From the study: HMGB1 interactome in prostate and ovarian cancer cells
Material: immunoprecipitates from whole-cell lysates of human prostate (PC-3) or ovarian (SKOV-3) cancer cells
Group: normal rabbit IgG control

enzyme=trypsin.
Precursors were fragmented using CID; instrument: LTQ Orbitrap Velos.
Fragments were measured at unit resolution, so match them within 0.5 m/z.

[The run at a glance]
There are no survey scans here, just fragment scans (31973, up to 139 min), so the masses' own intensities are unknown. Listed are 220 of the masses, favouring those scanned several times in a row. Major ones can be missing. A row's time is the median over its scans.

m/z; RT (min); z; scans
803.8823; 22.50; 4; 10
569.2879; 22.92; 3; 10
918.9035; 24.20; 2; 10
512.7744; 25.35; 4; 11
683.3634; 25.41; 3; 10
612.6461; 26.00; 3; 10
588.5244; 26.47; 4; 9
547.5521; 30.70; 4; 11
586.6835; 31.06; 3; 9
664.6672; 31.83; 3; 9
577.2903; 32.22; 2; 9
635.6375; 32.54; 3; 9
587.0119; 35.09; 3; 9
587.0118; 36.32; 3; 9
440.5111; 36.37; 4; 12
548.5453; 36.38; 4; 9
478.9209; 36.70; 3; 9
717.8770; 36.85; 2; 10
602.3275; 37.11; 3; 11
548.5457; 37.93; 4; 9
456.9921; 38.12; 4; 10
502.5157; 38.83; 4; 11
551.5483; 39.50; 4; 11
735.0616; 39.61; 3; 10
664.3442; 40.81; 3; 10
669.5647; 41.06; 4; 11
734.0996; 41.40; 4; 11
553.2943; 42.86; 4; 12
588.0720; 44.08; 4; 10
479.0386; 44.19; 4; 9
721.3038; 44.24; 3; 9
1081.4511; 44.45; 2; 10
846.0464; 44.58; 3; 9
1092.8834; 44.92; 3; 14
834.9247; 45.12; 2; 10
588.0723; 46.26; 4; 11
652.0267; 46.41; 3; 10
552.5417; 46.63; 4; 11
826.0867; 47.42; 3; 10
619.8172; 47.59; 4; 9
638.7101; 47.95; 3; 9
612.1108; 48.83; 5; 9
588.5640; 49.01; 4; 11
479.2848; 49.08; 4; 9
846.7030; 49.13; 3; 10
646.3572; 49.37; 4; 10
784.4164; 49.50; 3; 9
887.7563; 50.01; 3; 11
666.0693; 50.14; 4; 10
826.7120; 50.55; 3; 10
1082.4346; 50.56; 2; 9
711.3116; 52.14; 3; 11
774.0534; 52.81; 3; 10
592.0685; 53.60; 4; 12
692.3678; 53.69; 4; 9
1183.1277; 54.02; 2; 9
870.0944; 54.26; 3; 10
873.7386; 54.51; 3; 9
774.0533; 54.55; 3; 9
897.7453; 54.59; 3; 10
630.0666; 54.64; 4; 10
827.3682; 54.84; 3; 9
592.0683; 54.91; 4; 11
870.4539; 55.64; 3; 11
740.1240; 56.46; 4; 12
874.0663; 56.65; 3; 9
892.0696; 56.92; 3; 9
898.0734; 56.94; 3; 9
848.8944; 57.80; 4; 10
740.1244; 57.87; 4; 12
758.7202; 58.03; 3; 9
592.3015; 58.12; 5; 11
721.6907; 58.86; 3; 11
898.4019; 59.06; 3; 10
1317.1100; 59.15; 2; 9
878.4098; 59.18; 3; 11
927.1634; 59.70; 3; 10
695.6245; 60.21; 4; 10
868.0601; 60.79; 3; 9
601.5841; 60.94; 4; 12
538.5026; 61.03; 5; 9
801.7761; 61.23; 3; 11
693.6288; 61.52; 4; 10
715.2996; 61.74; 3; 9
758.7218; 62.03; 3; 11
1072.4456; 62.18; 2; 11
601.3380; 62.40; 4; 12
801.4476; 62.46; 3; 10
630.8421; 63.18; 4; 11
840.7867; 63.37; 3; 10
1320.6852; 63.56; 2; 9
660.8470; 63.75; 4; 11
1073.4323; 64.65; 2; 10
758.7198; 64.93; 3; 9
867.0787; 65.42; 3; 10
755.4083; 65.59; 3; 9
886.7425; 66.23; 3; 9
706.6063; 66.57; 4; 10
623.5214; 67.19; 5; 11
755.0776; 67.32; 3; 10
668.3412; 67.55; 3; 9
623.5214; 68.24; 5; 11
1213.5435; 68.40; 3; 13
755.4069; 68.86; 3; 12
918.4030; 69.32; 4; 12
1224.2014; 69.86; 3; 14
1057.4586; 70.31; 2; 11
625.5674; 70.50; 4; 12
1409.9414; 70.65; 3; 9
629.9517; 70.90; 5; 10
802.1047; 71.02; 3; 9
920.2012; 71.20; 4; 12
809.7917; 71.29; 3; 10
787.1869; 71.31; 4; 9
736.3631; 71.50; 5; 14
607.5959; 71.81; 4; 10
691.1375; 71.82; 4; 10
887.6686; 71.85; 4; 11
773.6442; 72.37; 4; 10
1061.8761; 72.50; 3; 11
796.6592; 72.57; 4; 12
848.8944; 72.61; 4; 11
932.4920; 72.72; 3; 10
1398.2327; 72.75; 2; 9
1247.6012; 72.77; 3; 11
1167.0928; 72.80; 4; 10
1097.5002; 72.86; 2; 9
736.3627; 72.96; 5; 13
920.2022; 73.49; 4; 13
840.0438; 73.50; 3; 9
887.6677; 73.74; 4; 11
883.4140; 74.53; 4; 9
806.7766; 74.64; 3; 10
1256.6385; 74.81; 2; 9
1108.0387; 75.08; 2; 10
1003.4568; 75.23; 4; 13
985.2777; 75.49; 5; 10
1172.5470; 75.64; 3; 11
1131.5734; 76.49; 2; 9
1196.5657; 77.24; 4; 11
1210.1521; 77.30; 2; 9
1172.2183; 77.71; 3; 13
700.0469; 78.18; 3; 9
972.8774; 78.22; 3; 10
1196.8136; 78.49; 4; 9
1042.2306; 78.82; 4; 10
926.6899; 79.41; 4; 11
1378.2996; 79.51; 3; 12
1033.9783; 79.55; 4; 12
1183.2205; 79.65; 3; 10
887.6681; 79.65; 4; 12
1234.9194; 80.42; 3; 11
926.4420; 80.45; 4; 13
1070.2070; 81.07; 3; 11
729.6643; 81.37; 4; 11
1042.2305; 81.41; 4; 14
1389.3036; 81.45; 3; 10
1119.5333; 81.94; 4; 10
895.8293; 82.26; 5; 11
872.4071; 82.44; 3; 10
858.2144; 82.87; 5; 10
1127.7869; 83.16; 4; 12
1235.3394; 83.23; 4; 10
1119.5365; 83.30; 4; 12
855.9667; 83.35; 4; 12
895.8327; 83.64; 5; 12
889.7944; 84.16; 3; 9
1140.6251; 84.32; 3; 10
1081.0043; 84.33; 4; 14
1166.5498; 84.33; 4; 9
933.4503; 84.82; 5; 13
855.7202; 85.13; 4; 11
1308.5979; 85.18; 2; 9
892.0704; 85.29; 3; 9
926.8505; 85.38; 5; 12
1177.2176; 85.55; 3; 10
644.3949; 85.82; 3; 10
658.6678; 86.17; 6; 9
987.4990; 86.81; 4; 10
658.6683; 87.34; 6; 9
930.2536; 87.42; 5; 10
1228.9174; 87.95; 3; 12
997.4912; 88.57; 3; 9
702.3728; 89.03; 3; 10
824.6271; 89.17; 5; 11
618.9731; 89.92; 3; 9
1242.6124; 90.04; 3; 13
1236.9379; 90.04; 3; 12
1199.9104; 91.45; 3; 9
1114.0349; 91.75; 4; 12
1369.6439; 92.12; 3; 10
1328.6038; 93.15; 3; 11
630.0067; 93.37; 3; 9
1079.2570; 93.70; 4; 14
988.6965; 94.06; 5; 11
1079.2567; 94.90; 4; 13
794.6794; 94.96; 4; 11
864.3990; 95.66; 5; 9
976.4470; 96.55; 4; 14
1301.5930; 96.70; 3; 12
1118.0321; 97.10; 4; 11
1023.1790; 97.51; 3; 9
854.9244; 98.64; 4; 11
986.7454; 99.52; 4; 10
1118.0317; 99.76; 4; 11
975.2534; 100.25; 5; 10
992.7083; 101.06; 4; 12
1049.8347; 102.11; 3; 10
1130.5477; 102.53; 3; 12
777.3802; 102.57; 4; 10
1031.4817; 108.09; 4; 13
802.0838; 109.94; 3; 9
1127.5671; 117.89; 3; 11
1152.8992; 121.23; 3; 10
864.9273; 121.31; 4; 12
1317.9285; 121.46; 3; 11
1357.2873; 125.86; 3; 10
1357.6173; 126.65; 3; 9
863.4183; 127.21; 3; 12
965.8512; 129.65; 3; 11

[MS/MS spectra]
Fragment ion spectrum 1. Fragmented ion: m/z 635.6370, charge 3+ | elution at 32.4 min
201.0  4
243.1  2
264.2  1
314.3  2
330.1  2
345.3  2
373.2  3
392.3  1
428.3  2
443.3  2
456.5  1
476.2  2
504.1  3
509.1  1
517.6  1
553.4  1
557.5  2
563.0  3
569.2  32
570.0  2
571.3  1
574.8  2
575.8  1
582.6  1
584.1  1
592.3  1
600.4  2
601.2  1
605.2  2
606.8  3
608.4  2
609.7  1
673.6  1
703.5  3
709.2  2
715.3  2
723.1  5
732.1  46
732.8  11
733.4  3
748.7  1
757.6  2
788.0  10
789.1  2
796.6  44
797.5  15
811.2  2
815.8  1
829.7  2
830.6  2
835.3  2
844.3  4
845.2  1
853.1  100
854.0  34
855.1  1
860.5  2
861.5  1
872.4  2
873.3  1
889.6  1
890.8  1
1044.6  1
Top candidate: SLLEGQEDHYNNLSASK - confident
From: Keratin, type I cytoskeletal 19 (KRT19, P08727) (or a close relative)
Annotation:
201.0  4 = b2
243.1  2 = ?
264.2  1 = ?
314.3  2 = b3
330.1  2 = ?
345.3  2 = ?
373.2  3 = ?
392.3  1 = ?
428.3  2 = ?
443.3  2 = b4
456.5  1 = ?
476.2  2 = ?
504.1  3 = ?
509.1  1 = ?
517.6  1 = ?
553.4  1 = ?
557.5  2 = ?
563.0  3 = ?
569.2  32 = y15³⁺
570.0  2 = ?
571.3  1 = ?
574.8  2 = ?
575.8  1 = ?
582.6  1 = ?
584.1  1 = ?
592.3  1 = ?
600.4  2 = ?
601.2  1 = ?
605.2  2 = ?
606.8  3 = y16³⁺
608.4  2 = ?
609.7  1 = ?
673.6  1 = ?
703.5  3 = y12²⁺
709.2  2 = ?
715.3  2 = ?
723.1  5 = y13-H2O²⁺
732.1  46 = y13²⁺
732.8  11 = ?
733.4  3 = y7
748.7  1 = ?
757.6  2 = ?
788.0  10 = ?
789.1  2 = ?
796.6  44 = y14²⁺
797.5  15 = ?
811.2  2 = ?
815.8  1 = ?
829.7  2 = ?
830.6  2 = ?
835.3  2 = ?
844.3  4 = ?
845.2  1 = ?
853.1  100 = y15²⁺
854.0  34 = ?
855.1  1 = ?
860.5  2 = ?
861.5  1 = ?
872.4  2 = b8
873.3  1 = b8 iso1
889.6  1 = ?
890.8  1 = ?
1044.6  1 = ?

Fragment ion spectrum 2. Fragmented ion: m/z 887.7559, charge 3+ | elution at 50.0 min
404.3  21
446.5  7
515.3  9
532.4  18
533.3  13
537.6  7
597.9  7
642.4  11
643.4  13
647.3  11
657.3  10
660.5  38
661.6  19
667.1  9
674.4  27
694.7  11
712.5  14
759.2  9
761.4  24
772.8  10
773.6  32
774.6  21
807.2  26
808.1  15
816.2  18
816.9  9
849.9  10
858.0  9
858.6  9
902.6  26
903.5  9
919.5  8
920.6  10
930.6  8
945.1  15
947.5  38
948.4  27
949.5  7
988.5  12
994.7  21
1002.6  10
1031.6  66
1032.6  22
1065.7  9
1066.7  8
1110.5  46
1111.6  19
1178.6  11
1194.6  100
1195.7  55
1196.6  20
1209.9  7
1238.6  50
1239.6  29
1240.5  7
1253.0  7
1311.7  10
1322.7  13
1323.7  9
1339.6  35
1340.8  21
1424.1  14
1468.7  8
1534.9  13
Top candidate: SRTEAESWYQTKYEELQQTAGR - confident
From: Keratin, type II cytoskeletal 5 (KRT5, P13647) (or a close relative), a common contaminant
Annotation:
404.3  21 = y4
446.5  7 = ?
515.3  9 = y5-NH3
532.4  18 = y5
533.3  13 = ?
537.6  7 = ?
597.9  7 = y10²⁺
642.4  11 = y6-H2O
643.4  13 = y6-NH3
647.3  11 = ?
657.3  10 = ?
660.5  38 = y6
661.6  19 = y6 iso1
667.1  9 = ?
674.4  27 = b6
694.7  11 = ?
712.5  14 = y12²⁺
759.2  9 = ?
761.4  24 = b7
772.8  10 = ?
773.6  32 = y7
774.6  21 = ?
807.2  26 = b13-H2O²⁺ or y20³⁺
808.1  15 = ?
816.2  18 = b13²⁺
816.9  9 = ?
849.9  10 = ?
858.0  9 = y14²⁺
858.6  9 = ?
902.6  26 = y8
903.5  9 = y8 iso1
919.5  8 = a8
920.6  10 = ?
930.6  8 = b8-NH3
945.1  15 = b15²⁺
947.5  38 = b8
948.4  27 = b8 iso1
949.5  7 = ?
988.5  12 = ?
994.7  21 = y16²⁺
1002.6  10 = ?
1031.6  66 = y9
1032.6  22 = y9 iso1
1065.7  9 = b17²⁺
1066.7  8 = ?
1110.5  46 = b9
1111.6  19 = b9 iso1
1178.6  11 = ?
1194.6  100 = y10
1195.7  55 = y10 iso1
1196.6  20 = ?
1209.9  7 = y20²⁺
1238.6  50 = b10
1239.6  29 = b10 iso1
1240.5  7 = ?
1253.0  7 = ?
1311.7  10 = ?
1322.7  13 = y11
1323.7  9 = y11 iso1
1339.6  35 = b11
1340.8  21 = b11 iso1
1424.1  14 = ?
1468.7  8 = ?
1534.9  13 = ?

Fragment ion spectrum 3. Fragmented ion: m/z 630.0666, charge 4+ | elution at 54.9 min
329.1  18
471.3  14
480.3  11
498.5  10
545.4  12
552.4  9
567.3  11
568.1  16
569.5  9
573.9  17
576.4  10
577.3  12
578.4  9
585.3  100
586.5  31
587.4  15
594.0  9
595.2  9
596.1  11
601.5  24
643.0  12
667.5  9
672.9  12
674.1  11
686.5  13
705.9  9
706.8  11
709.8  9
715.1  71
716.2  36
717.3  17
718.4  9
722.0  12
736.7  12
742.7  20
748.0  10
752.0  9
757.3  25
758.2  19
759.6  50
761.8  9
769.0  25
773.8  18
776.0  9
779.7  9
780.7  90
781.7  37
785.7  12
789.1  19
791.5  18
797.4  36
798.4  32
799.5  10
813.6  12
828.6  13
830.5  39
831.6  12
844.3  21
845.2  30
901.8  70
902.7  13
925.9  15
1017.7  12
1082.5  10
Top candidate: KLLEGEESRLESGMQNMSIHTK - confident
From: Keratin, type II cytoskeletal 8 (KRT8, P05787) (or a close relative)
Annotation:
329.1  18 = ?
471.3  14 = ?
480.3  11 = ?
498.5  10 = ?
545.4  12 = y9²⁺
552.4  9 = ?
567.3  11 = y5-H2O
568.1  16 = ?
569.5  9 = ?
573.9  17 = y10²⁺ or y15³⁺
576.4  10 = ?
577.3  12 = ?
578.4  9 = ?
585.3  100 = y5
586.5  31 = ?
587.4  15 = ?
594.0  9 = ?
595.2  9 = ?
596.1  11 = ?
601.5  24 = ?
643.0  12 = b11²⁺
667.5  9 = ?
672.9  12 = ?
674.1  11 = ?
686.5  13 = b12²⁺
705.9  9 = ?
706.8  11 = ?
709.8  9 = ?
715.1  71 = b13²⁺
716.2  36 = ?
717.3  17 = ?
718.4  9 = ?
722.0  12 = ?
736.7  12 = ?
742.7  20 = ?
748.0  10 = ?
752.0  9 = ?
757.3  25 = ?
758.2  19 = ?
759.6  50 = y20³⁺
761.8  9 = ?
769.0  25 = ?
773.8  18 = ?
776.0  9 = ?
779.7  9 = ?
780.7  90 = b14²⁺
781.7  37 = ?
785.7  12 = ?
789.1  19 = ?
791.5  18 = ?
797.4  36 = y21³⁺
798.4  32 = ?
799.5  10 = ?
813.6  12 = ?
828.6  13 = ?
830.5  39 = y7
831.6  12 = y7 iso1
844.3  21 = ?
845.2  30 = ?
901.8  70 = b16²⁺
902.7  13 = ?
925.9  15 = ?
1017.7  12 = y18²⁺
1082.5  10 = ?

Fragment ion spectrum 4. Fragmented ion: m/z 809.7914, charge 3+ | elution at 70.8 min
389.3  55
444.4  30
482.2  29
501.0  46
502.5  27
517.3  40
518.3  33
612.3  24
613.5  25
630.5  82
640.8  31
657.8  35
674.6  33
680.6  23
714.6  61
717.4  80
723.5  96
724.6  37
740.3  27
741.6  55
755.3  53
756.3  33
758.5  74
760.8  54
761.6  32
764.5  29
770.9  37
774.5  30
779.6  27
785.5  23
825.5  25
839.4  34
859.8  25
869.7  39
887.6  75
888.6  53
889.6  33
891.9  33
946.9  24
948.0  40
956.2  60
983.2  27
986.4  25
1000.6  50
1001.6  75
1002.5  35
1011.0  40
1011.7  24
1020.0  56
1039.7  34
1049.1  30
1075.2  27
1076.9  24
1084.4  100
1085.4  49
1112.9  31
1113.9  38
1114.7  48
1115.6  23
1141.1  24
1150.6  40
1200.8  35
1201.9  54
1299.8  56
Top candidate: FLEQQNKILLAELEQLKGQGK - confident
From: Vimentin (VIM, P08670)
Annotation:
389.3  55 = y4
444.4  30 = ?
482.2  29 = ?
501.0  46 = ?
502.5  27 = ?
517.3  40 = y5
518.3  33 = ?
612.3  24 = ?
613.5  25 = y6-NH3
630.5  82 = y6
640.8  31 = ?
657.8  35 = y12²⁺
674.6  33 = ?
680.6  23 = ?
714.6  61 = b12²⁺
717.4  80 = ?
723.5  96 = y19³⁺
724.6  37 = ?
740.3  27 = ?
741.6  55 = ?
755.3  53 = ?
756.3  33 = ?
758.5  74 = y7
760.8  54 = ?
761.6  32 = ?
764.5  29 = ?
770.9  37 = b13²⁺ or y14²⁺
774.5  30 = ?
779.6  27 = ?
785.5  23 = ?
825.5  25 = y15-H2O²⁺
839.4  34 = ?
859.8  25 = ?
869.7  39 = ?
887.6  75 = y8
888.6  53 = ?
889.6  33 = ?
891.9  33 = y16²⁺
946.9  24 = ?
948.0  40 = ?
956.2  60 = ?
983.2  27 = ?
986.4  25 = ?
1000.6  50 = y9
1001.6  75 = b8
1002.5  35 = b8 iso1
1011.0  40 = ?
1011.7  24 = ?
1020.0  56 = b17²⁺ or y18²⁺
1039.7  34 = ?
1049.1  30 = ?
1075.2  27 = y19-H2O²⁺
1076.9  24 = ?
1084.4  100 = y19²⁺
1085.4  49 = ?
1112.9  31 = b19²⁺
1113.9  38 = ?
1114.7  48 = b9
1115.6  23 = b9 iso1
1141.1  24 = y20²⁺ or b20²⁺
1150.6  40 = ?
1200.8  35 = y11
1201.9  54 = ?
1299.8  56 = ?

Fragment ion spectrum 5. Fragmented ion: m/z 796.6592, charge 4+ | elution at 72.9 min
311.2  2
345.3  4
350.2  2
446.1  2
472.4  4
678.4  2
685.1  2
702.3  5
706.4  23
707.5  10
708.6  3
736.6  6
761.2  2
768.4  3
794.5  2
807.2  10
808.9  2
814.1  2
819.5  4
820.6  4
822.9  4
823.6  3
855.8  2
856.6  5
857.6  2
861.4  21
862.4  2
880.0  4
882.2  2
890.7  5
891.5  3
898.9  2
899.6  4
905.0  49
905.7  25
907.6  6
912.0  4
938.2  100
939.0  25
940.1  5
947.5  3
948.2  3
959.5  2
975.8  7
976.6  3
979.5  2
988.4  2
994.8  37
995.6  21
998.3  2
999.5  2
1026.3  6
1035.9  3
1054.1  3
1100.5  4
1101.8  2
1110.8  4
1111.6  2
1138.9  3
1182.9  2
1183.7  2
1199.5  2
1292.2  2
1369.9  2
Top candidate: TTGIVMDSGDGVTHTVPIYEGYALPHAILR - confident
From: Actin, cytoplasmic 2 (ACTG1, P63261) (or a close relative)
Annotation:
311.2  2 = ?
345.3  4 = ?
350.2  2 = ?
446.1  2 = y8²⁺
472.4  4 = ?
678.4  2 = ?
685.1  2 = ?
702.3  5 = ?
706.4  23 = y6
707.5  10 = y6 iso1
708.6  3 = ?
736.6  6 = ?
761.2  2 = ?
768.4  3 = ?
794.5  2 = ?
807.2  10 = y14²⁺
808.9  2 = ?
814.1  2 = ?
819.5  4 = y7
820.6  4 = ?
822.9  4 = ?
823.6  3 = ?
855.8  2 = ?
856.6  5 = y15²⁺
857.6  2 = ?
861.4  21 = y24³⁺
862.4  2 = ?
880.0  4 = ?
882.2  2 = ?
890.7  5 = y8
891.5  3 = ?
898.9  2 = ?
899.6  4 = ?
905.0  49 = y25³⁺ or b26³⁺
905.7  25 = ?
907.6  6 = ?
912.0  4 = ?
938.2  100 = y26³⁺
939.0  25 = ?
940.1  5 = ?
947.5  3 = ?
948.2  3 = ?
959.5  2 = b10-H2O
975.8  7 = ?
976.6  3 = ?
979.5  2 = ?
988.4  2 = ?
994.8  37 = y28³⁺
995.6  21 = ?
998.3  2 = ?
999.5  2 = ?
1026.3  6 = y18²⁺
1035.9  3 = ?
1054.1  3 = ?
1100.5  4 = ?
1101.8  2 = ?
1110.8  4 = y10
1111.6  2 = y10 iso1
1138.9  3 = ?
1182.9  2 = ?
1183.7  2 = ?
1199.5  2 = ?
1292.2  2 = ?
1369.9  2 = ?

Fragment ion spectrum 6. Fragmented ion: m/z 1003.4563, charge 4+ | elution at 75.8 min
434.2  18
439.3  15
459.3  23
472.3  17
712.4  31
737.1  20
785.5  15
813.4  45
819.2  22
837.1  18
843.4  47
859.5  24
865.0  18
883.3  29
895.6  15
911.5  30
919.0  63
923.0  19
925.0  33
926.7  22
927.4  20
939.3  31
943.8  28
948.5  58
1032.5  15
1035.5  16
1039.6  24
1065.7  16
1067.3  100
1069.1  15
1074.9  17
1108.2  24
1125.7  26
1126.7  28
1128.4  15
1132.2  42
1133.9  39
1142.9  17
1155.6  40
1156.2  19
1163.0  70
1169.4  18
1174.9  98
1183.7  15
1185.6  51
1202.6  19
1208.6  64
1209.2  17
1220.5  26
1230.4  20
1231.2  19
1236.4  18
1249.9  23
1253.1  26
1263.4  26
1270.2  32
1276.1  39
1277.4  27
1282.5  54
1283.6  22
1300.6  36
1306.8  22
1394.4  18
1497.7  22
Top candidate: GETTTEAVDAATAEKVFKQYANDNGVDGEWTYDDATK - probable
From: Immunoglobulin G-binding protein G (spg, P06654, Streptococcus sp.), a common contaminant
Annotation:
434.2  18 = y4
439.3  15 = ?
459.3  23 = ?
472.3  17 = b5-H2O
712.4  31 = y6
737.1  20 = ?
785.5  15 = ?
813.4  45 = y7
819.2  22 = ?
837.1  18 = ?
843.4  47 = y15²⁺
859.5  24 = ?
865.0  18 = ?
883.3  29 = ?
895.6  15 = ?
911.5  30 = ?
919.0  63 = ?
923.0  19 = ?
925.0  33 = ?
926.7  22 = ?
927.4  20 = ?
939.3  31 = ?
943.8  28 = ?
948.5  58 = ?
1032.5  15 = ?
1035.5  16 = ?
1039.6  24 = ?
1065.7  16 = ?
1067.3  100 = b30³⁺
1069.1  15 = ?
1074.9  17 = ?
1108.2  24 = y30³⁺
1125.7  26 = ?
1126.7  28 = ?
1128.4  15 = y9
1132.2  42 = ?
1133.9  39 = ?
1142.9  17 = ?
1155.6  40 = ?
1156.2  19 = ?
1163.0  70 = ?
1169.4  18 = ?
1174.9  98 = y32³⁺
1183.7  15 = ?
1185.6  51 = y10
1202.6  19 = ?
1208.6  64 = y33³⁺
1209.2  17 = ?
1220.5  26 = ?
1230.4  20 = ?
1231.2  19 = ?
1236.4  18 = ?
1249.9  23 = ?
1253.1  26 = ?
1263.4  26 = ?
1270.2  32 = ?
1276.1  39 = y35³⁺
1277.4  27 = ?
1282.5  54 = ?
1283.6  22 = ?
1300.6  36 = y11
1306.8  22 = b25²⁺
1394.4  18 = ?
1497.7  22 = ?

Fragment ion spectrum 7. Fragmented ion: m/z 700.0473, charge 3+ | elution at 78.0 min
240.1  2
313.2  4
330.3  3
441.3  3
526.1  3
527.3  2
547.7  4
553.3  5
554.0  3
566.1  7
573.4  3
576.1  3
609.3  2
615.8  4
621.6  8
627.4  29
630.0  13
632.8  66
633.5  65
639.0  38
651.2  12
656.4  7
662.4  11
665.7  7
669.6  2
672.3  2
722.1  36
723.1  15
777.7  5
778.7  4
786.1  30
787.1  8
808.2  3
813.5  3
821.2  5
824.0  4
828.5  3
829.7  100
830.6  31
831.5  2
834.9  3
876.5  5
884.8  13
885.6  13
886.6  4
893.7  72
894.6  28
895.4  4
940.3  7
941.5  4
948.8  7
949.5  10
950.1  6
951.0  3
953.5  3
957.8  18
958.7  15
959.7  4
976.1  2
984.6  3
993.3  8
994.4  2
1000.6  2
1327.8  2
Top candidate: LAQQSQALQELISELDRR - probable
From: E3 ubiquitin-protein ligase TRIM21 (TRIM21, P19474)
Annotation:
240.1  2 = ?
313.2  4 = b3
330.3  3 = ?
441.3  3 = b4
526.1  3 = ?
527.3  2 = ?
547.7  4 = ?
553.3  5 = ?
554.0  3 = ?
566.1  7 = y9²⁺
573.4  3 = ?
576.1  3 = ?
609.3  2 = ?
615.8  4 = ?
621.6  8 = ?
627.4  29 = ?
630.0  13 = y10²⁺
632.8  66 = y16-H2O³⁺
633.5  65 = ?
639.0  38 = y16³⁺
651.2  12 = ?
656.4  7 = b6
662.4  11 = b12²⁺ or y17³⁺
665.7  7 = ?
669.6  2 = ?
672.3  2 = ?
722.1  36 = y12²⁺
723.1  15 = ?
777.7  5 = ?
778.7  4 = ?
786.1  30 = y13²⁺
787.1  8 = ?
808.2  3 = ?
813.5  3 = ?
821.2  5 = ?
824.0  4 = ?
828.5  3 = ?
829.7  100 = y14²⁺
830.6  31 = ?
831.5  2 = ?
834.9  3 = ?
876.5  5 = ?
884.8  13 = b16²⁺ or y15-H2O²⁺
885.6  13 = ?
886.6  4 = ?
893.7  72 = y15²⁺
894.6  28 = ?
895.4  4 = ?
940.3  7 = ?
941.5  4 = ?
948.8  7 = ?
949.5  10 = ?
950.1  6 = ?
951.0  3 = ?
953.5  3 = ?
957.8  18 = y16²⁺
958.7  15 = ?
959.7  4 = ?
976.1  2 = ?
984.6  3 = ?
993.3  8 = y17²⁺
994.4  2 = ?
1000.6  2 = ?
1327.8  2 = ?

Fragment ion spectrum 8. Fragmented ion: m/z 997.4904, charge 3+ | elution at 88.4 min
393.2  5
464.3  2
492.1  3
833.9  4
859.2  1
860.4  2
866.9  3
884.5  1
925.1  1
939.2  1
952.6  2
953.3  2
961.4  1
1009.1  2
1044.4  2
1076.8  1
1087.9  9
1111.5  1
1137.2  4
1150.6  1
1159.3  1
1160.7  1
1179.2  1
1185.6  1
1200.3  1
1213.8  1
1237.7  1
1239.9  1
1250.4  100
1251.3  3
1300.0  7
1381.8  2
Top candidate: DNYVPEVSALDQEIIEVDPDTKEMLK - probable
From: Small ribosomal subunit protein eS17 (RPS17, P08708)
Annotation:
393.2  5 = b3
464.3  2 = ?
492.1  3 = b4
833.9  4 = y22³⁺
859.2  1 = ?
860.4  2 = ?
866.9  3 = y23³⁺
884.5  1 = ?
925.1  1 = ?
939.2  1 = ?
952.6  2 = ?
953.3  2 = ?
961.4  1 = ?
1009.1  2 = ?
1044.4  2 = y18²⁺
1076.8  1 = ?
1087.9  9 = y19²⁺
1111.5  1 = ?
1137.2  4 = y20²⁺
1150.6  1 = ?
1159.3  1 = ?
1160.7  1 = ?
1179.2  1 = ?
1185.6  1 = ?
1200.3  1 = ?
1213.8  1 = ?
1237.7  1 = ?
1239.9  1 = ?
1250.4  100 = y22²⁺
1251.3  3 = ?
1300.0  7 = y23²⁺
1381.8  2 = ?

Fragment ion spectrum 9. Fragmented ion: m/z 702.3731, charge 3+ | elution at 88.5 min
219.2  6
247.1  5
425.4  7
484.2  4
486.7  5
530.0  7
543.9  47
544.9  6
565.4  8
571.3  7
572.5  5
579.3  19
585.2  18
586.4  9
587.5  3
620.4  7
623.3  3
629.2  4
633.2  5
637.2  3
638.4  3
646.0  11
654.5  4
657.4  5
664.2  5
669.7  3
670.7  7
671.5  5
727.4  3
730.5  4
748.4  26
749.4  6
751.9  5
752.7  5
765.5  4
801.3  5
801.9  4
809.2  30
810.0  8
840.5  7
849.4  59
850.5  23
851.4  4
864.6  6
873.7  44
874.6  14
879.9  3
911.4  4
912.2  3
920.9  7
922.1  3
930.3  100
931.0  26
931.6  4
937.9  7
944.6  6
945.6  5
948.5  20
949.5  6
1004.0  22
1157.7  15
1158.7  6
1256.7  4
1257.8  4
Top candidate: VFLENVIRDAVTYTEHAK - confident
From: Histone H4 (H4C1, P62805)
Annotation:
219.2  6 = a2
247.1  5 = b2
425.4  7 = ?
484.2  4 = y4
486.7  5 = ?
530.0  7 = ?
543.9  47 = b9²⁺
544.9  6 = ?
565.4  8 = ?
571.3  7 = ?
572.5  5 = ?
579.3  19 = b10²⁺
585.2  18 = y5
586.4  9 = y5 iso1
587.5  3 = ?
620.4  7 = ?
623.3  3 = ?
629.2  4 = ?
633.2  5 = ?
637.2  3 = ?
638.4  3 = ?
646.0  11 = y11²⁺
654.5  4 = ?
657.4  5 = ?
664.2  5 = ?
669.7  3 = ?
670.7  7 = ?
671.5  5 = ?
727.4  3 = ?
730.5  4 = ?
748.4  26 = y6
749.4  6 = y6 iso1
751.9  5 = ?
752.7  5 = ?
765.5  4 = ?
801.3  5 = ?
801.9  4 = ?
809.2  30 = y14²⁺
810.0  8 = ?
840.5  7 = ?
849.4  59 = y7
850.5  23 = y7 iso1
851.4  4 = ?
864.6  6 = ?
873.7  44 = y15²⁺
874.6  14 = ?
879.9  3 = ?
911.4  4 = ?
912.2  3 = ?
920.9  7 = ?
922.1  3 = ?
930.3  100 = y16²⁺
931.0  26 = ?
931.6  4 = ?
937.9  7 = ?
944.6  6 = b16²⁺
945.6  5 = ?
948.5  20 = y8
949.5  6 = y8 iso1
1004.0  22 = ?
1157.7  15 = b10
1158.7  6 = b10 iso1
1256.7  4 = b11
1257.8  4 = ?

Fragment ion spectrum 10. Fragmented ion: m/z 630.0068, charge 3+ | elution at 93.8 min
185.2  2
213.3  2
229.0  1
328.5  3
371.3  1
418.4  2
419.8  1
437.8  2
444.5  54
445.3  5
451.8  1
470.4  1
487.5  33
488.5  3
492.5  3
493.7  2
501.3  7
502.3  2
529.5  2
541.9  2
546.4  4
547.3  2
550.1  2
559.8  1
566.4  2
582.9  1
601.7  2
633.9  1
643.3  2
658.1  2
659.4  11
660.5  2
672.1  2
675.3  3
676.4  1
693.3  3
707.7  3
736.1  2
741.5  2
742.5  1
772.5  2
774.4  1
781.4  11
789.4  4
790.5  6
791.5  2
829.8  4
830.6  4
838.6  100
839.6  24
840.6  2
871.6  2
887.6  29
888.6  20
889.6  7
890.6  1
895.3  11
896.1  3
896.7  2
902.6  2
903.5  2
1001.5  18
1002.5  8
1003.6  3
Top candidate: VLDFEHFLPMLQTVAK - confident
From: Myosin light polypeptide 6 (MYL6, P60660)
Annotation:
185.2  2 = a2
213.3  2 = b2
229.0  1 = ?
328.5  3 = ?
371.3  1 = ?
418.4  2 = y4
419.8  1 = ?
437.8  2 = ?
444.5  54 = y8²⁺
445.3  5 = ?
451.8  1 = ?
470.4  1 = ?
487.5  33 = ?
488.5  3 = ?
492.5  3 = ?
493.7  2 = ?
501.3  7 = ?
502.3  2 = ?
529.5  2 = ?
541.9  2 = ?
546.4  4 = y5
547.3  2 = ?
550.1  2 = ?
559.8  1 = ?
566.4  2 = ?
582.9  1 = ?
601.7  2 = ?
633.9  1 = ?
643.3  2 = ?
658.1  2 = ?
659.4  11 = y6
660.5  2 = y6 iso1
672.1  2 = b11²⁺
675.3  3 = ?
676.4  1 = ?
693.3  3 = ?
707.7  3 = y12²⁺
736.1  2 = b12²⁺
741.5  2 = ?
742.5  1 = ?
772.5  2 = ?
774.4  1 = ?
781.4  11 = ?
789.4  4 = ?
790.5  6 = y7
791.5  2 = y7 iso1
829.8  4 = ?
830.6  4 = ?
838.6  100 = y14²⁺
839.6  24 = ?
840.6  2 = ?
871.6  2 = b15²⁺
887.6  29 = y8
888.6  20 = ?
889.6  7 = ?
890.6  1 = ?
895.3  11 = y15²⁺
896.1  3 = ?
896.7  2 = ?
902.6  2 = ?
903.5  2 = ?
1001.5  18 = b8
1002.5  8 = b8 iso1
1003.6  3 = ?

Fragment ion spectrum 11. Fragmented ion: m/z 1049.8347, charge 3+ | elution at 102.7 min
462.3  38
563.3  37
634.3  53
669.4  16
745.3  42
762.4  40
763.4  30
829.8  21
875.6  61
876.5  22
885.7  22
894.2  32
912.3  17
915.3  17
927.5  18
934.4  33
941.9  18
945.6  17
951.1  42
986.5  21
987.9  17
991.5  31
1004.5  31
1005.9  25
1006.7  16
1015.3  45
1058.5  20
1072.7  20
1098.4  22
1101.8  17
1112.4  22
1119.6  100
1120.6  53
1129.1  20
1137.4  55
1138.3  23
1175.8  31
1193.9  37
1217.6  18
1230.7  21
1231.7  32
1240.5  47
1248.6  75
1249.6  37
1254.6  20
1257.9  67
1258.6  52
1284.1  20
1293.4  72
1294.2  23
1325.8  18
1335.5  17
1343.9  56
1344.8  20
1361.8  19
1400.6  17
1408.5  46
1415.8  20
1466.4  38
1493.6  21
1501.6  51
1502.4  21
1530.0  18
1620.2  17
Top candidate: ALEQQVEEMKTQLEELEDELQATEDAK - confident
From: Myosin-9 (MYH9, P35579)
Annotation:
462.3  38 = y4
563.3  37 = y5
634.3  53 = y6
669.4  16 = b6
745.3  42 = ?
762.4  40 = y7
763.4  30 = ?
829.8  21 = b14²⁺
875.6  61 = y8
876.5  22 = y8 iso1
885.7  22 = ?
894.2  32 = b15²⁺
912.3  17 = ?
915.3  17 = ?
927.5  18 = b8
934.4  33 = ?
941.9  18 = ?
945.6  17 = y24³⁺
951.1  42 = ?
986.5  21 = y9-H2O
987.9  17 = ?
991.5  31 = ?
1004.5  31 = y9
1005.9  25 = b17-H2O²⁺
1006.7  16 = ?
1015.3  45 = b17²⁺
1058.5  20 = b9
1072.7  20 = b18²⁺
1098.4  22 = ?
1101.8  17 = ?
1112.4  22 = ?
1119.6  100 = y10
1120.6  53 = y10 iso1
1129.1  20 = ?
1137.4  55 = b19²⁺
1138.3  23 = ?
1175.8  31 = y20²⁺
1193.9  37 = b20²⁺
1217.6  18 = ?
1230.7  21 = y11-H2O
1231.7  32 = ?
1240.5  47 = y21²⁺
1248.6  75 = y11
1249.6  37 = y11 iso1
1254.6  20 = ?
1257.9  67 = b21²⁺
1258.6  52 = ?
1284.1  20 = b22-H2O²⁺
1293.4  72 = b22²⁺
1294.2  23 = ?
1325.8  18 = ?
1335.5  17 = ?
1343.9  56 = b23²⁺
1344.8  20 = ?
1361.8  19 = y12
1400.6  17 = ?
1408.5  46 = b24²⁺
1415.8  20 = b12
1466.4  38 = ?
1493.6  21 = ?
1501.6  51 = b26²⁺
1502.4  21 = ?
1530.0  18 = y26-H2O²⁺
1620.2  17 = ?

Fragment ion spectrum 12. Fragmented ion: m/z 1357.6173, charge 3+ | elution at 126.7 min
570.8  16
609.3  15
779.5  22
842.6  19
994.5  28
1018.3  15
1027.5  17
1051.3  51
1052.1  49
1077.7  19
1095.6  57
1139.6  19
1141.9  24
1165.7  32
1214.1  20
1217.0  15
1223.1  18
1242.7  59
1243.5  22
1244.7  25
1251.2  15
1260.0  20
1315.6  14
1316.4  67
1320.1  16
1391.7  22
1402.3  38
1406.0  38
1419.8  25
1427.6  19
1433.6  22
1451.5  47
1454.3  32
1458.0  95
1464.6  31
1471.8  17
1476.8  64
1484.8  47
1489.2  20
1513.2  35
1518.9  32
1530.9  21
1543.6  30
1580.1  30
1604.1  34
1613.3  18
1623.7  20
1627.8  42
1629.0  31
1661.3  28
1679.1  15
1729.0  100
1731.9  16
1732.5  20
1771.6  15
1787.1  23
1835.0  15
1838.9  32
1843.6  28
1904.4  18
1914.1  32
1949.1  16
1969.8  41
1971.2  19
Top candidate: SLGQNPTEAELQDMINEVDADGN(deam)GTIDFPEFLTMMAR - likely
From: Calmodulin-1 (CALM1, P0DP23), if the peptide is right
Annotation:
570.8  16 = ?
609.3  15 = y5
779.5  22 = ?
842.6  19 = ?
994.5  28 = ?
1018.3  15 = ?
1027.5  17 = b10
1051.3  51 = y19²⁺
1052.1  49 = ?
1077.7  19 = y9-H2O
1095.6  57 = y9
1139.6  19 = ?
1141.9  24 = ?
1165.7  32 = y21²⁺
1214.1  20 = ?
1217.0  15 = ?
1223.1  18 = ?
1242.7  59 = y10
1243.5  22 = y10 iso1
1244.7  25 = ?
1251.2  15 = ?
1260.0  20 = ?
1315.6  14 = ?
1316.4  67 = ?
1320.1  16 = ?
1391.7  22 = ?
1402.3  38 = y25²⁺
1406.0  38 = ?
1419.8  25 = ?
1427.6  19 = ?
1433.6  22 = ?
1451.5  47 = ?
1454.3  32 = ?
1458.0  95 = ?
1464.6  31 = ?
1471.8  17 = ?
1476.8  64 = ?
1484.8  47 = ?
1489.2  20 = ?
1513.2  35 = ?
1518.9  32 = ?
1530.9  21 = ?
1543.6  30 = ?
1580.1  30 = ?
1604.1  34 = ?
1613.3  18 = ?
1623.7  20 = ?
1627.8  42 = b15
1629.0  31 = ?
1661.3  28 = ?
1679.1  15 = ?
1729.0  100 = ?
1731.9  16 = b32²⁺
1732.5  20 = ?
1771.6  15 = ?
1787.1  23 = ?
1835.0  15 = ?
1838.9  32 = b34-H2O²⁺
1843.6  28 = y33²⁺
1904.4  18 = b35-H2O²⁺
1914.1  32 = ?
1949.1  16 = b36²⁺
1969.8  41 = b18
1971.2  19 = ?

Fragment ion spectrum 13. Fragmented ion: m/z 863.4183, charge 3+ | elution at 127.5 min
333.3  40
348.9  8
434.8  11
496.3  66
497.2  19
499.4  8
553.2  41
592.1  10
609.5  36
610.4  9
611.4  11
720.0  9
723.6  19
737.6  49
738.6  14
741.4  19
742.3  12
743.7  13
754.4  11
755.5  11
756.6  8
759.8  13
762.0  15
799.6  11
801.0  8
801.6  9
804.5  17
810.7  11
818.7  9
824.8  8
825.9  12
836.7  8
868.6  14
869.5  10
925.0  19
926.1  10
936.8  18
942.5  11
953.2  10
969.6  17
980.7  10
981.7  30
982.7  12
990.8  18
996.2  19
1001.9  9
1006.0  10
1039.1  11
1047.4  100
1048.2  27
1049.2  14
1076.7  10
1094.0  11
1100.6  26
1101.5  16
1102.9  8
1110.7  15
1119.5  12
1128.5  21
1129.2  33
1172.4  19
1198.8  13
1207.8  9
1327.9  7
Top candidate: GVDLDQLLDMSYEQLMQLYSAR - confident
From: Small ribosomal subunit protein uS19 (RPS15, P62841)
Annotation:
333.3  40 = y3
348.9  8 = ?
434.8  11 = y7²⁺
496.3  66 = y4
497.2  19 = y4 iso1
499.4  8 = ?
553.2  41 = ?
592.1  10 = ?
609.5  36 = y5
610.4  9 = ?
611.4  11 = b6-NH3
720.0  9 = ?
723.6  19 = b7-H2O
737.6  49 = y6
738.6  14 = y6 iso1
741.4  19 = b7
742.3  12 = b7 iso1
743.7  13 = ?
754.4  11 = ?
755.5  11 = ?
756.6  8 = ?
759.8  13 = ?
762.0  15 = ?
799.6  11 = ?
801.0  8 = ?
801.6  9 = y13-H2O²⁺
804.5  17 = b14²⁺
810.7  11 = y13²⁺
818.7  9 = ?
824.8  8 = ?
825.9  12 = ?
836.7  8 = ?
868.6  14 = y7
869.5  10 = y7 iso1
925.0  19 = ?
926.1  10 = ?
936.8  18 = ?
942.5  11 = ?
953.2  10 = ?
969.6  17 = b9
980.7  10 = ?
981.7  30 = y8 or b17-H2O²⁺
982.7  12 = ?
990.8  18 = b17²⁺
996.2  19 = ?
1001.9  9 = ?
1006.0  10 = ?
1039.1  11 = ?
1047.4  100 = b18²⁺
1048.2  27 = ?
1049.2  14 = ?
1076.7  10 = ?
1094.0  11 = ?
1100.6  26 = b10
1101.5  16 = b10 iso1
1102.9  8 = y18²⁺
1110.7  15 = ?
1119.5  12 = ?
1128.5  21 = b19²⁺
1129.2  33 = ?
1172.4  19 = b20²⁺
1198.8  13 = b21-H2O²⁺
1207.8  9 = b21²⁺ or y20-H2O²⁺
1327.9  7 = ?

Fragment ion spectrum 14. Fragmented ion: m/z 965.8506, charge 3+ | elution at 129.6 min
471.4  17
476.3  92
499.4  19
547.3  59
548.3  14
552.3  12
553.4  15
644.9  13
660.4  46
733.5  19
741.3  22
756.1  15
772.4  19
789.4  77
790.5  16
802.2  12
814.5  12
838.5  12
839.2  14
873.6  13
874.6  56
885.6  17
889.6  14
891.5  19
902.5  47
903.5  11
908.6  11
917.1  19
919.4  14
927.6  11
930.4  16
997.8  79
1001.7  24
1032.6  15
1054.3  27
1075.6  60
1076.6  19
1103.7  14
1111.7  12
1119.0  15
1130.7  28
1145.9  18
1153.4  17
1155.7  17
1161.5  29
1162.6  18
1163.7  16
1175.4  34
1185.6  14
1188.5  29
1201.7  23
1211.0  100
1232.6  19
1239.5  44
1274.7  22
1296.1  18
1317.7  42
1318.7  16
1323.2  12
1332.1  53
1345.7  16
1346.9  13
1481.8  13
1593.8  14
Top candidate: VGATAAVYSAAILEYLTAEVLELAGNASK - confident
From: Histone H2A.Z (H2AZ1, P0C0S5) (or a close relative)
Annotation:
471.4  17 = b6
476.3  92 = y5
499.4  19 = ?
547.3  59 = y6
548.3  14 = y6 iso1
552.3  12 = b7-H2O
553.4  15 = ?
644.9  13 = ?
660.4  46 = y7
733.5  19 = b8
741.3  22 = ?
756.1  15 = ?
772.4  19 = y8-NH3
789.4  77 = y8
790.5  16 = y8 iso1
802.2  12 = ?
814.5  12 = ?
838.5  12 = ?
839.2  14 = b17-H2O²⁺
873.6  13 = ?
874.6  56 = b18-H2O²⁺
885.6  17 = ?
889.6  14 = ?
891.5  19 = b10
902.5  47 = y9
903.5  11 = y9 iso1
908.6  11 = ?
917.1  19 = ?
919.4  14 = ?
927.6  11 = ?
930.4  16 = ?
997.8  79 = b20²⁺
1001.7  24 = y10
1032.6  15 = ?
1054.3  27 = b21²⁺
1075.6  60 = b12
1076.6  19 = b12 iso1
1103.7  14 = ?
1111.7  12 = ?
1119.0  15 = ?
1130.7  28 = y11
1145.9  18 = ?
1153.4  17 = ?
1155.7  17 = ?
1161.5  29 = ?
1162.6  18 = ?
1163.7  16 = ?
1175.4  34 = b23²⁺
1185.6  14 = ?
1188.5  29 = b13
1201.7  23 = y12
1211.0  100 = b24²⁺
1232.6  19 = ?
1239.5  44 = b25²⁺
1274.7  22 = ?
1296.1  18 = b26²⁺
1317.7  42 = b14
1318.7  16 = b14 iso1
1323.2  12 = ?
1332.1  53 = b27²⁺
1345.7  16 = ?
1346.9  13 = ?
1481.8  13 = ?
1593.8  14 = b16

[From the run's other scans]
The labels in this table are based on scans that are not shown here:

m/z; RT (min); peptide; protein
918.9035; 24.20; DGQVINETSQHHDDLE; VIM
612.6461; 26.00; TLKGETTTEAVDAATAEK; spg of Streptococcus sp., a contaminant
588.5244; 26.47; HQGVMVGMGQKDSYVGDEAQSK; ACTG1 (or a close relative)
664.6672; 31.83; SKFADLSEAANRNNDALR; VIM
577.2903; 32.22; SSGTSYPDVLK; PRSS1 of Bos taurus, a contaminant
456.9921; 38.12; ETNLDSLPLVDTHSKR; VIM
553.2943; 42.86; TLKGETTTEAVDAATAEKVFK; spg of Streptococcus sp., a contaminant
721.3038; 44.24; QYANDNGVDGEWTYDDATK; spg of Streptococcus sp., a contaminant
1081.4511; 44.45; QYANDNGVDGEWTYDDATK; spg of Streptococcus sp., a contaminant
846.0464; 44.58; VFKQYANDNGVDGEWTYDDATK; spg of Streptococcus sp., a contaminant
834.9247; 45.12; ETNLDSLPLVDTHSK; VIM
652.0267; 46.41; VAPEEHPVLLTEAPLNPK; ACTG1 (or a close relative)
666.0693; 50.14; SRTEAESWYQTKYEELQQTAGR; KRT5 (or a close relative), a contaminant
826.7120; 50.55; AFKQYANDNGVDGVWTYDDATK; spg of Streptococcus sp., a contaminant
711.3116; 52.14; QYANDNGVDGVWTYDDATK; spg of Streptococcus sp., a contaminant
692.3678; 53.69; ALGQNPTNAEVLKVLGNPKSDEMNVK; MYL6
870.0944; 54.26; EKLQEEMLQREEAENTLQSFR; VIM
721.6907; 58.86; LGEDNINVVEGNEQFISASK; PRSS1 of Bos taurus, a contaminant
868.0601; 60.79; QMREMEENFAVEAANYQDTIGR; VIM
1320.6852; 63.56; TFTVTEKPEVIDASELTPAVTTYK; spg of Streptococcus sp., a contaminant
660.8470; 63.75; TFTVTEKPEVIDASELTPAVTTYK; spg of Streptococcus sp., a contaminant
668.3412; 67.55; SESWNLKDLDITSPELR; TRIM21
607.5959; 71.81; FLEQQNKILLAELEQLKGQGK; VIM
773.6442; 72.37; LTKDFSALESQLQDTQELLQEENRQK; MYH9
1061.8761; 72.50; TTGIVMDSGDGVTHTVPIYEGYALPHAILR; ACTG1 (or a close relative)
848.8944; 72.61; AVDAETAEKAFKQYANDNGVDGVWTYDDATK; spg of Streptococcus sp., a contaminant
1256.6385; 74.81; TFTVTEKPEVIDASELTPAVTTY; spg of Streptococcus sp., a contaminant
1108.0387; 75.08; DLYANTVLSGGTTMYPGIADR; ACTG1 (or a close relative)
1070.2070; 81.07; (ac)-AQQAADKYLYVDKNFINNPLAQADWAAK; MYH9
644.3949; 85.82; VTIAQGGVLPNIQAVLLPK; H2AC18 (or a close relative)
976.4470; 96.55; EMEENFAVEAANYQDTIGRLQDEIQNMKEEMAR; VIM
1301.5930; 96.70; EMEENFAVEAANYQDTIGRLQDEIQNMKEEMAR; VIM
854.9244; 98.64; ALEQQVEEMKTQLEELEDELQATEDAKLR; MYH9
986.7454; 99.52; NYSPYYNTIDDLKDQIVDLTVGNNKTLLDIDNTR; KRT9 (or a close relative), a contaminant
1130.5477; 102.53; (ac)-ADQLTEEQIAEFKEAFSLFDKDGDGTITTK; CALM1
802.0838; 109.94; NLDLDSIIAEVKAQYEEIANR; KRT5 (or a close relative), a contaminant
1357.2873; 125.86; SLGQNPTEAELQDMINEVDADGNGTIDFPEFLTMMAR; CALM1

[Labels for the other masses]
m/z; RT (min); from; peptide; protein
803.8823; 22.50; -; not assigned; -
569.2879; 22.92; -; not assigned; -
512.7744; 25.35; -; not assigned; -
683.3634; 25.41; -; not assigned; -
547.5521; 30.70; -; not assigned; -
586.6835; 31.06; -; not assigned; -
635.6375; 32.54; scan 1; SLLEGQEDHYNNLSASK; KRT19 (or a close relative)
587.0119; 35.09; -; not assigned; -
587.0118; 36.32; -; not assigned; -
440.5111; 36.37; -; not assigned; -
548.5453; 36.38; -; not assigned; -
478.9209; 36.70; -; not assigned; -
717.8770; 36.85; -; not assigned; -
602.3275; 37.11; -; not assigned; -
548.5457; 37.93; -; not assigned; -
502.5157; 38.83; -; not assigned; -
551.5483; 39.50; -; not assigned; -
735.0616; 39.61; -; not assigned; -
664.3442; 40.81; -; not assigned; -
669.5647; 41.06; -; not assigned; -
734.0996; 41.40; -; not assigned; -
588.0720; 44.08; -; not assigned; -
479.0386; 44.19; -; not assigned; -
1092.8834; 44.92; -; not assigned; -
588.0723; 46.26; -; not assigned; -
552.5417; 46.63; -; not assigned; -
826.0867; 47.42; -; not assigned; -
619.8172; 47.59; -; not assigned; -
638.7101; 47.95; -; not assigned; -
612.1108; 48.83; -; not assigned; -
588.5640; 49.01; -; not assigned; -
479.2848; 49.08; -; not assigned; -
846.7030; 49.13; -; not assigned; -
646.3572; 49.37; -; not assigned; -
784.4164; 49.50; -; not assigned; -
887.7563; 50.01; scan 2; SRTEAESWYQTKYEELQQTAGR; KRT5 (or a close relative), a contaminant
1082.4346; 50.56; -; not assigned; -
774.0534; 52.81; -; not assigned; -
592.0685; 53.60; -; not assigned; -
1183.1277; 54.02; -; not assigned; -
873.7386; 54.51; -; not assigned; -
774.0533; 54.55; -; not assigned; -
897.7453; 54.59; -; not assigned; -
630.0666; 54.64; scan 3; KLLEGEESRLESGMQNMSIHTK; KRT8 (or a close relative)
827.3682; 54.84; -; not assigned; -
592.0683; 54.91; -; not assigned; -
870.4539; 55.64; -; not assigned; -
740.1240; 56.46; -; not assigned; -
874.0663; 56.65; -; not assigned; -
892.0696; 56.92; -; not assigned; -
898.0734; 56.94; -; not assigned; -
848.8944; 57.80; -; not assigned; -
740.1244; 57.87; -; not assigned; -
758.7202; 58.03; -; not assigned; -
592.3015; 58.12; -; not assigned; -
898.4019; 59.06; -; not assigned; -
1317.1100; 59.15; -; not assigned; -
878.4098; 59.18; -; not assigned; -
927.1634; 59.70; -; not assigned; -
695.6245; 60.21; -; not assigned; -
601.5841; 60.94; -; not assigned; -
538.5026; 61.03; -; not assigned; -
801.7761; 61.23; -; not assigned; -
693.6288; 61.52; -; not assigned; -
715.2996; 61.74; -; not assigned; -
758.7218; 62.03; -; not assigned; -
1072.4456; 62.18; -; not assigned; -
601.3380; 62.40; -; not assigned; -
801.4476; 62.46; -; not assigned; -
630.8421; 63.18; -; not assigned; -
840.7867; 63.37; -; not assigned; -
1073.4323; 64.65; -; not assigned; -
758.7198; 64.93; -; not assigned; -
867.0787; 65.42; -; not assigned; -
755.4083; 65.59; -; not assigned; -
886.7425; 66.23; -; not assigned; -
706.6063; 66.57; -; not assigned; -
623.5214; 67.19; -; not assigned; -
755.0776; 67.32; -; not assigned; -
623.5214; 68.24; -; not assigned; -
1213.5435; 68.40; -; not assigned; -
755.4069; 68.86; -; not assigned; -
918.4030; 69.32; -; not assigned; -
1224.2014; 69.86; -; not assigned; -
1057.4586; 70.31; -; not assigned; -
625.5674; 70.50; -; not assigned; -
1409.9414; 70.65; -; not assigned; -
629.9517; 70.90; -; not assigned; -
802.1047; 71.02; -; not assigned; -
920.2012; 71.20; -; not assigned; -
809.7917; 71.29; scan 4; FLEQQNKILLAELEQLKGQGK; VIM
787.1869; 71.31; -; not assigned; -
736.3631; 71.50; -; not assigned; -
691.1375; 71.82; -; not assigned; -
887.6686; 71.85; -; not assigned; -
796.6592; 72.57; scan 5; TTGIVMDSGDGVTHTVPIYEGYALPHAILR; ACTG1 (or a close relative)
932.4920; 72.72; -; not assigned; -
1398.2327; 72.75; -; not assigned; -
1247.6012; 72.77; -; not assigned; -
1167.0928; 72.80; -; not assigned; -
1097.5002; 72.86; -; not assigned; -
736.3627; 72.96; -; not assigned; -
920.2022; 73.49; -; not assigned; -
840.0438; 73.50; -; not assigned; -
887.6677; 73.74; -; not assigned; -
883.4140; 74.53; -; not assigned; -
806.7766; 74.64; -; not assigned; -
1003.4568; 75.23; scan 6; GETTTEAVDAATAEKVFKQYANDNGVDGEWTYDDATK; spg of Streptococcus sp., a contaminant
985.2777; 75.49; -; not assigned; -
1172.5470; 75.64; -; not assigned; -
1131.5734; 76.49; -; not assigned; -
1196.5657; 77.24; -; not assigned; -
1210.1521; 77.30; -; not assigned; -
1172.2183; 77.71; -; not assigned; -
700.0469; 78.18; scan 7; LAQQSQALQELISELDRR; TRIM21
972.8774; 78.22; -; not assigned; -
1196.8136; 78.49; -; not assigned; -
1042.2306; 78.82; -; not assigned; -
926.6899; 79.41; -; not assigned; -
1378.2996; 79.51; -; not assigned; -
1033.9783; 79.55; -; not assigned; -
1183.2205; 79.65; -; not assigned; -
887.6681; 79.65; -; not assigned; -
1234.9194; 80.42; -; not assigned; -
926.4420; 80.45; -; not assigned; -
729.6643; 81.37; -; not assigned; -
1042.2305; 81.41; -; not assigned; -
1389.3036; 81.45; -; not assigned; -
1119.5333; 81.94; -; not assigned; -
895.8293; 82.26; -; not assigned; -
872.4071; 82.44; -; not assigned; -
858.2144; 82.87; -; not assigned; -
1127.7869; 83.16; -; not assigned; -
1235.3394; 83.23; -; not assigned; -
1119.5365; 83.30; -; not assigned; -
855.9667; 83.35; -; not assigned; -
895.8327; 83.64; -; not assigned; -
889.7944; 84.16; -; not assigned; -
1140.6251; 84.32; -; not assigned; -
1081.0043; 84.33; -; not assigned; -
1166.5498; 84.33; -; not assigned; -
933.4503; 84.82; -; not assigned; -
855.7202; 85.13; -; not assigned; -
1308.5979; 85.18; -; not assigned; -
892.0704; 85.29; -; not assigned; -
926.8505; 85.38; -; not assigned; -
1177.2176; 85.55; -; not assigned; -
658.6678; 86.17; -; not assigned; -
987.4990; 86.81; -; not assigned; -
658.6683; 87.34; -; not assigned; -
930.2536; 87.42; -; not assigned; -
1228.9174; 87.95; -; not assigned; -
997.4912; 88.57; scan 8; DNYVPEVSALDQEIIEVDPDTKEMLK; RPS17
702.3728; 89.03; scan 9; VFLENVIRDAVTYTEHAK; H4C1
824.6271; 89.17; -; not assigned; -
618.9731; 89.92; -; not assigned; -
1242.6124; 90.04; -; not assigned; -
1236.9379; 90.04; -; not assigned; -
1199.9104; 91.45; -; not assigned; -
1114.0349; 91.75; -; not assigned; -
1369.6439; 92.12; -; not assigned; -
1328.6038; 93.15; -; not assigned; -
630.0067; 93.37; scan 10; VLDFEHFLPMLQTVAK; MYL6
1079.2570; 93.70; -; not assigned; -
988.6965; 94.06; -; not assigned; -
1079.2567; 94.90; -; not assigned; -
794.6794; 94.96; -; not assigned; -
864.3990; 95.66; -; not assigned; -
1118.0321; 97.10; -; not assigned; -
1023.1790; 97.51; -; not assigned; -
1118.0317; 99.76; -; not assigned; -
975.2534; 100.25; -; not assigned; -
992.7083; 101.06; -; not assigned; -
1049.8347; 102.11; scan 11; ALEQQVEEMKTQLEELEDELQATEDAK; MYH9
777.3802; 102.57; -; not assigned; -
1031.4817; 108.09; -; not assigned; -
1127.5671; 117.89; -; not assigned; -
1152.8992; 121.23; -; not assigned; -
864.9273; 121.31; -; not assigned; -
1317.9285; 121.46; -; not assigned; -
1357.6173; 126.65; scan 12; SLGQNPTEAELQDMINEVDADGN(deam)GTIDFPEFLTMMAR (uncertain); CALM1, if the peptide is right
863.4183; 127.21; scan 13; GVDLDQLLDMSYEQLMQLYSAR; RPS15
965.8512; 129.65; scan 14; VGATAAVYSAAILEYLTAEVLELAGNASK; H2AZ1 (or a close relative)

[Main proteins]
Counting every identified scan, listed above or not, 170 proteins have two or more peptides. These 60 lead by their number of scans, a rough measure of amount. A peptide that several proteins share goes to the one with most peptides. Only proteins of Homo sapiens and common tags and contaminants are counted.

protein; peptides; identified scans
Vimentin (VIM, P08670); 107; 2002
Myosin-9 (MYH9, P35579); 135; 813
Immunoglobulin G-binding protein G (spg, P06654, Streptococcus sp.), a common contaminant; 59; 666
Plectin (PLEC, Q15149); 194; 634
Serine protease 1 (PRSS1, P00760, Bos taurus), a common contaminant; 30; 411
Actin, cytoplasmic 2 (ACTG1, P63261); 31; 320
Keratin, type I cytoskeletal 19 (KRT19, P08727); 50; 263
Histone H2A type 2-A (H2AC18, Q6FI13) (or a close relative); 16; 204
Histone H4 (H4C1, P62805); 23; 182
Keratin, type II cytoskeletal 8 (KRT8, P05787); 31; 179
Keratin, type II cytoskeletal 1 (KRT1, P04264), a common contaminant; 32; 166
Histone H2B type 1-D (H2BC5, P58876) (or a close relative); 18; 156
Keratin, type II cytoskeletal 5 (KRT5, P13647), a common contaminant; 25; 125
Keratin, type II cytoskeletal 7 (KRT7, P08729); 24; 105
Nucleolin (NCL, P19338); 20; 98
Keratin, type I cytoskeletal 9 (KRT9, P35527), a common contaminant; 20; 82
E3 ubiquitin-protein ligase TRIM21 (TRIM21, P19474); 17; 81
Histone H2A type 1-B/E (H2AC4, P04908) (or a close relative); 3; 73
Myosin light polypeptide 6 (MYL6, P60660); 11; 68
Unconventional myosin-Ib (MYO1B, O43795); 22; 64
Keratin, type I cytoskeletal 10 (KRT10, P13645), a common contaminant; 13; 60
Small ribosomal subunit protein uS3 (RPS3, P23396); 13; 60
Unconventional myosin-Ic (MYO1C, O00159); 25; 56
Large ribosomal subunit protein uL4 (RPL4, P36578); 20; 56
Histone H3.1 (H3C1, P68431); 10; 55
Keratin, type I cytoskeletal 18 (KRT18, P05783); 16; 54
Small ribosomal subunit protein eS8 (RPS8, P62241); 14; 54
Large ribosomal subunit protein eL6 (RPL6, Q02878); 17; 50
Small ribosomal subunit protein uS9 (RPS16, P62249); 12; 48
Large ribosomal subunit protein uL3 (RPL3, P39023); 15; 47
Small ribosomal subunit protein eS1 (RPS3A, P61247); 15; 47
Calmodulin-1 (CALM1, P0DP23); 7; 47
Small ribosomal subunit protein uS17 (RPS11, P62280); 12; 45
Small ribosomal subunit protein uS13 (RPS18, P62269); 10; 45
Small ribosomal subunit protein uS12 (RPS23, P62266); 9; 45
Small ribosomal subunit protein eS19 (RPS19, P39019); 12; 43
Large ribosomal subunit protein eL18 (RPL18, Q07020); 10; 41
Small ribosomal subunit protein eS6 (RPS6, P62753); 8; 41
Large ribosomal subunit protein uL30 (RPL7, P18124); 11; 39
Keratin, type II cytoskeletal 2 epidermal (KRT2, P35908), a common contaminant; 11; 38
Histone H2A.Z (H2AZ1, P0C0S5) (or a close relative); 3; 38
Small ribosomal subunit protein uS5 (RPS2, P15880); 13; 37
Large ribosomal subunit protein eL21 (RPL21, P46778); 7; 37
Large ribosomal subunit protein eL8 (RPL7A, P62424); 11; 36
Small ribosomal subunit protein uS15 (RPS13, P62277); 8; 35
Large ribosomal subunit protein uL2 (RPL8, P62917); 8; 33
Putative ribosomal protein eL39-like 5 (RPL39P5, Q59GN2) (or a close relative); 3; 33
Histone H1.5 (H1-5, P16401); 9; 32
Tropomyosin alpha-4 chain (TPM4, P67936); 9; 32
Small ribosomal subunit protein uS11 (RPS14, P62263); 6; 32
Keratin, type I cytoskeletal 14 (KRT14, P02533), a common contaminant; 10; 31
Desmoplakin (DSP, P15924); 15; 30
Large ribosomal subunit protein uL15 (RPL27A, P46776); 7; 30
Large ribosomal subunit protein eL24 (RPL24, P83731); 10; 29
Keratin, type I cytoskeletal 17 (KRT17, Q04695), a common contaminant; 7; 29
Large ribosomal subunit protein eL27 (RPL27, P61353); 6; 28
Histone H2B type 1-J (H2BC11, P06899) (or a close relative); 4; 28
Small ribosomal subunit protein uS19 (RPS15, P62841); 2; 28
Small ribosomal subunit protein eS4, X isoform (RPS4X, P62701); 13; 27
Small ribosomal subunit protein uS4 (RPS9, P46781); 11; 27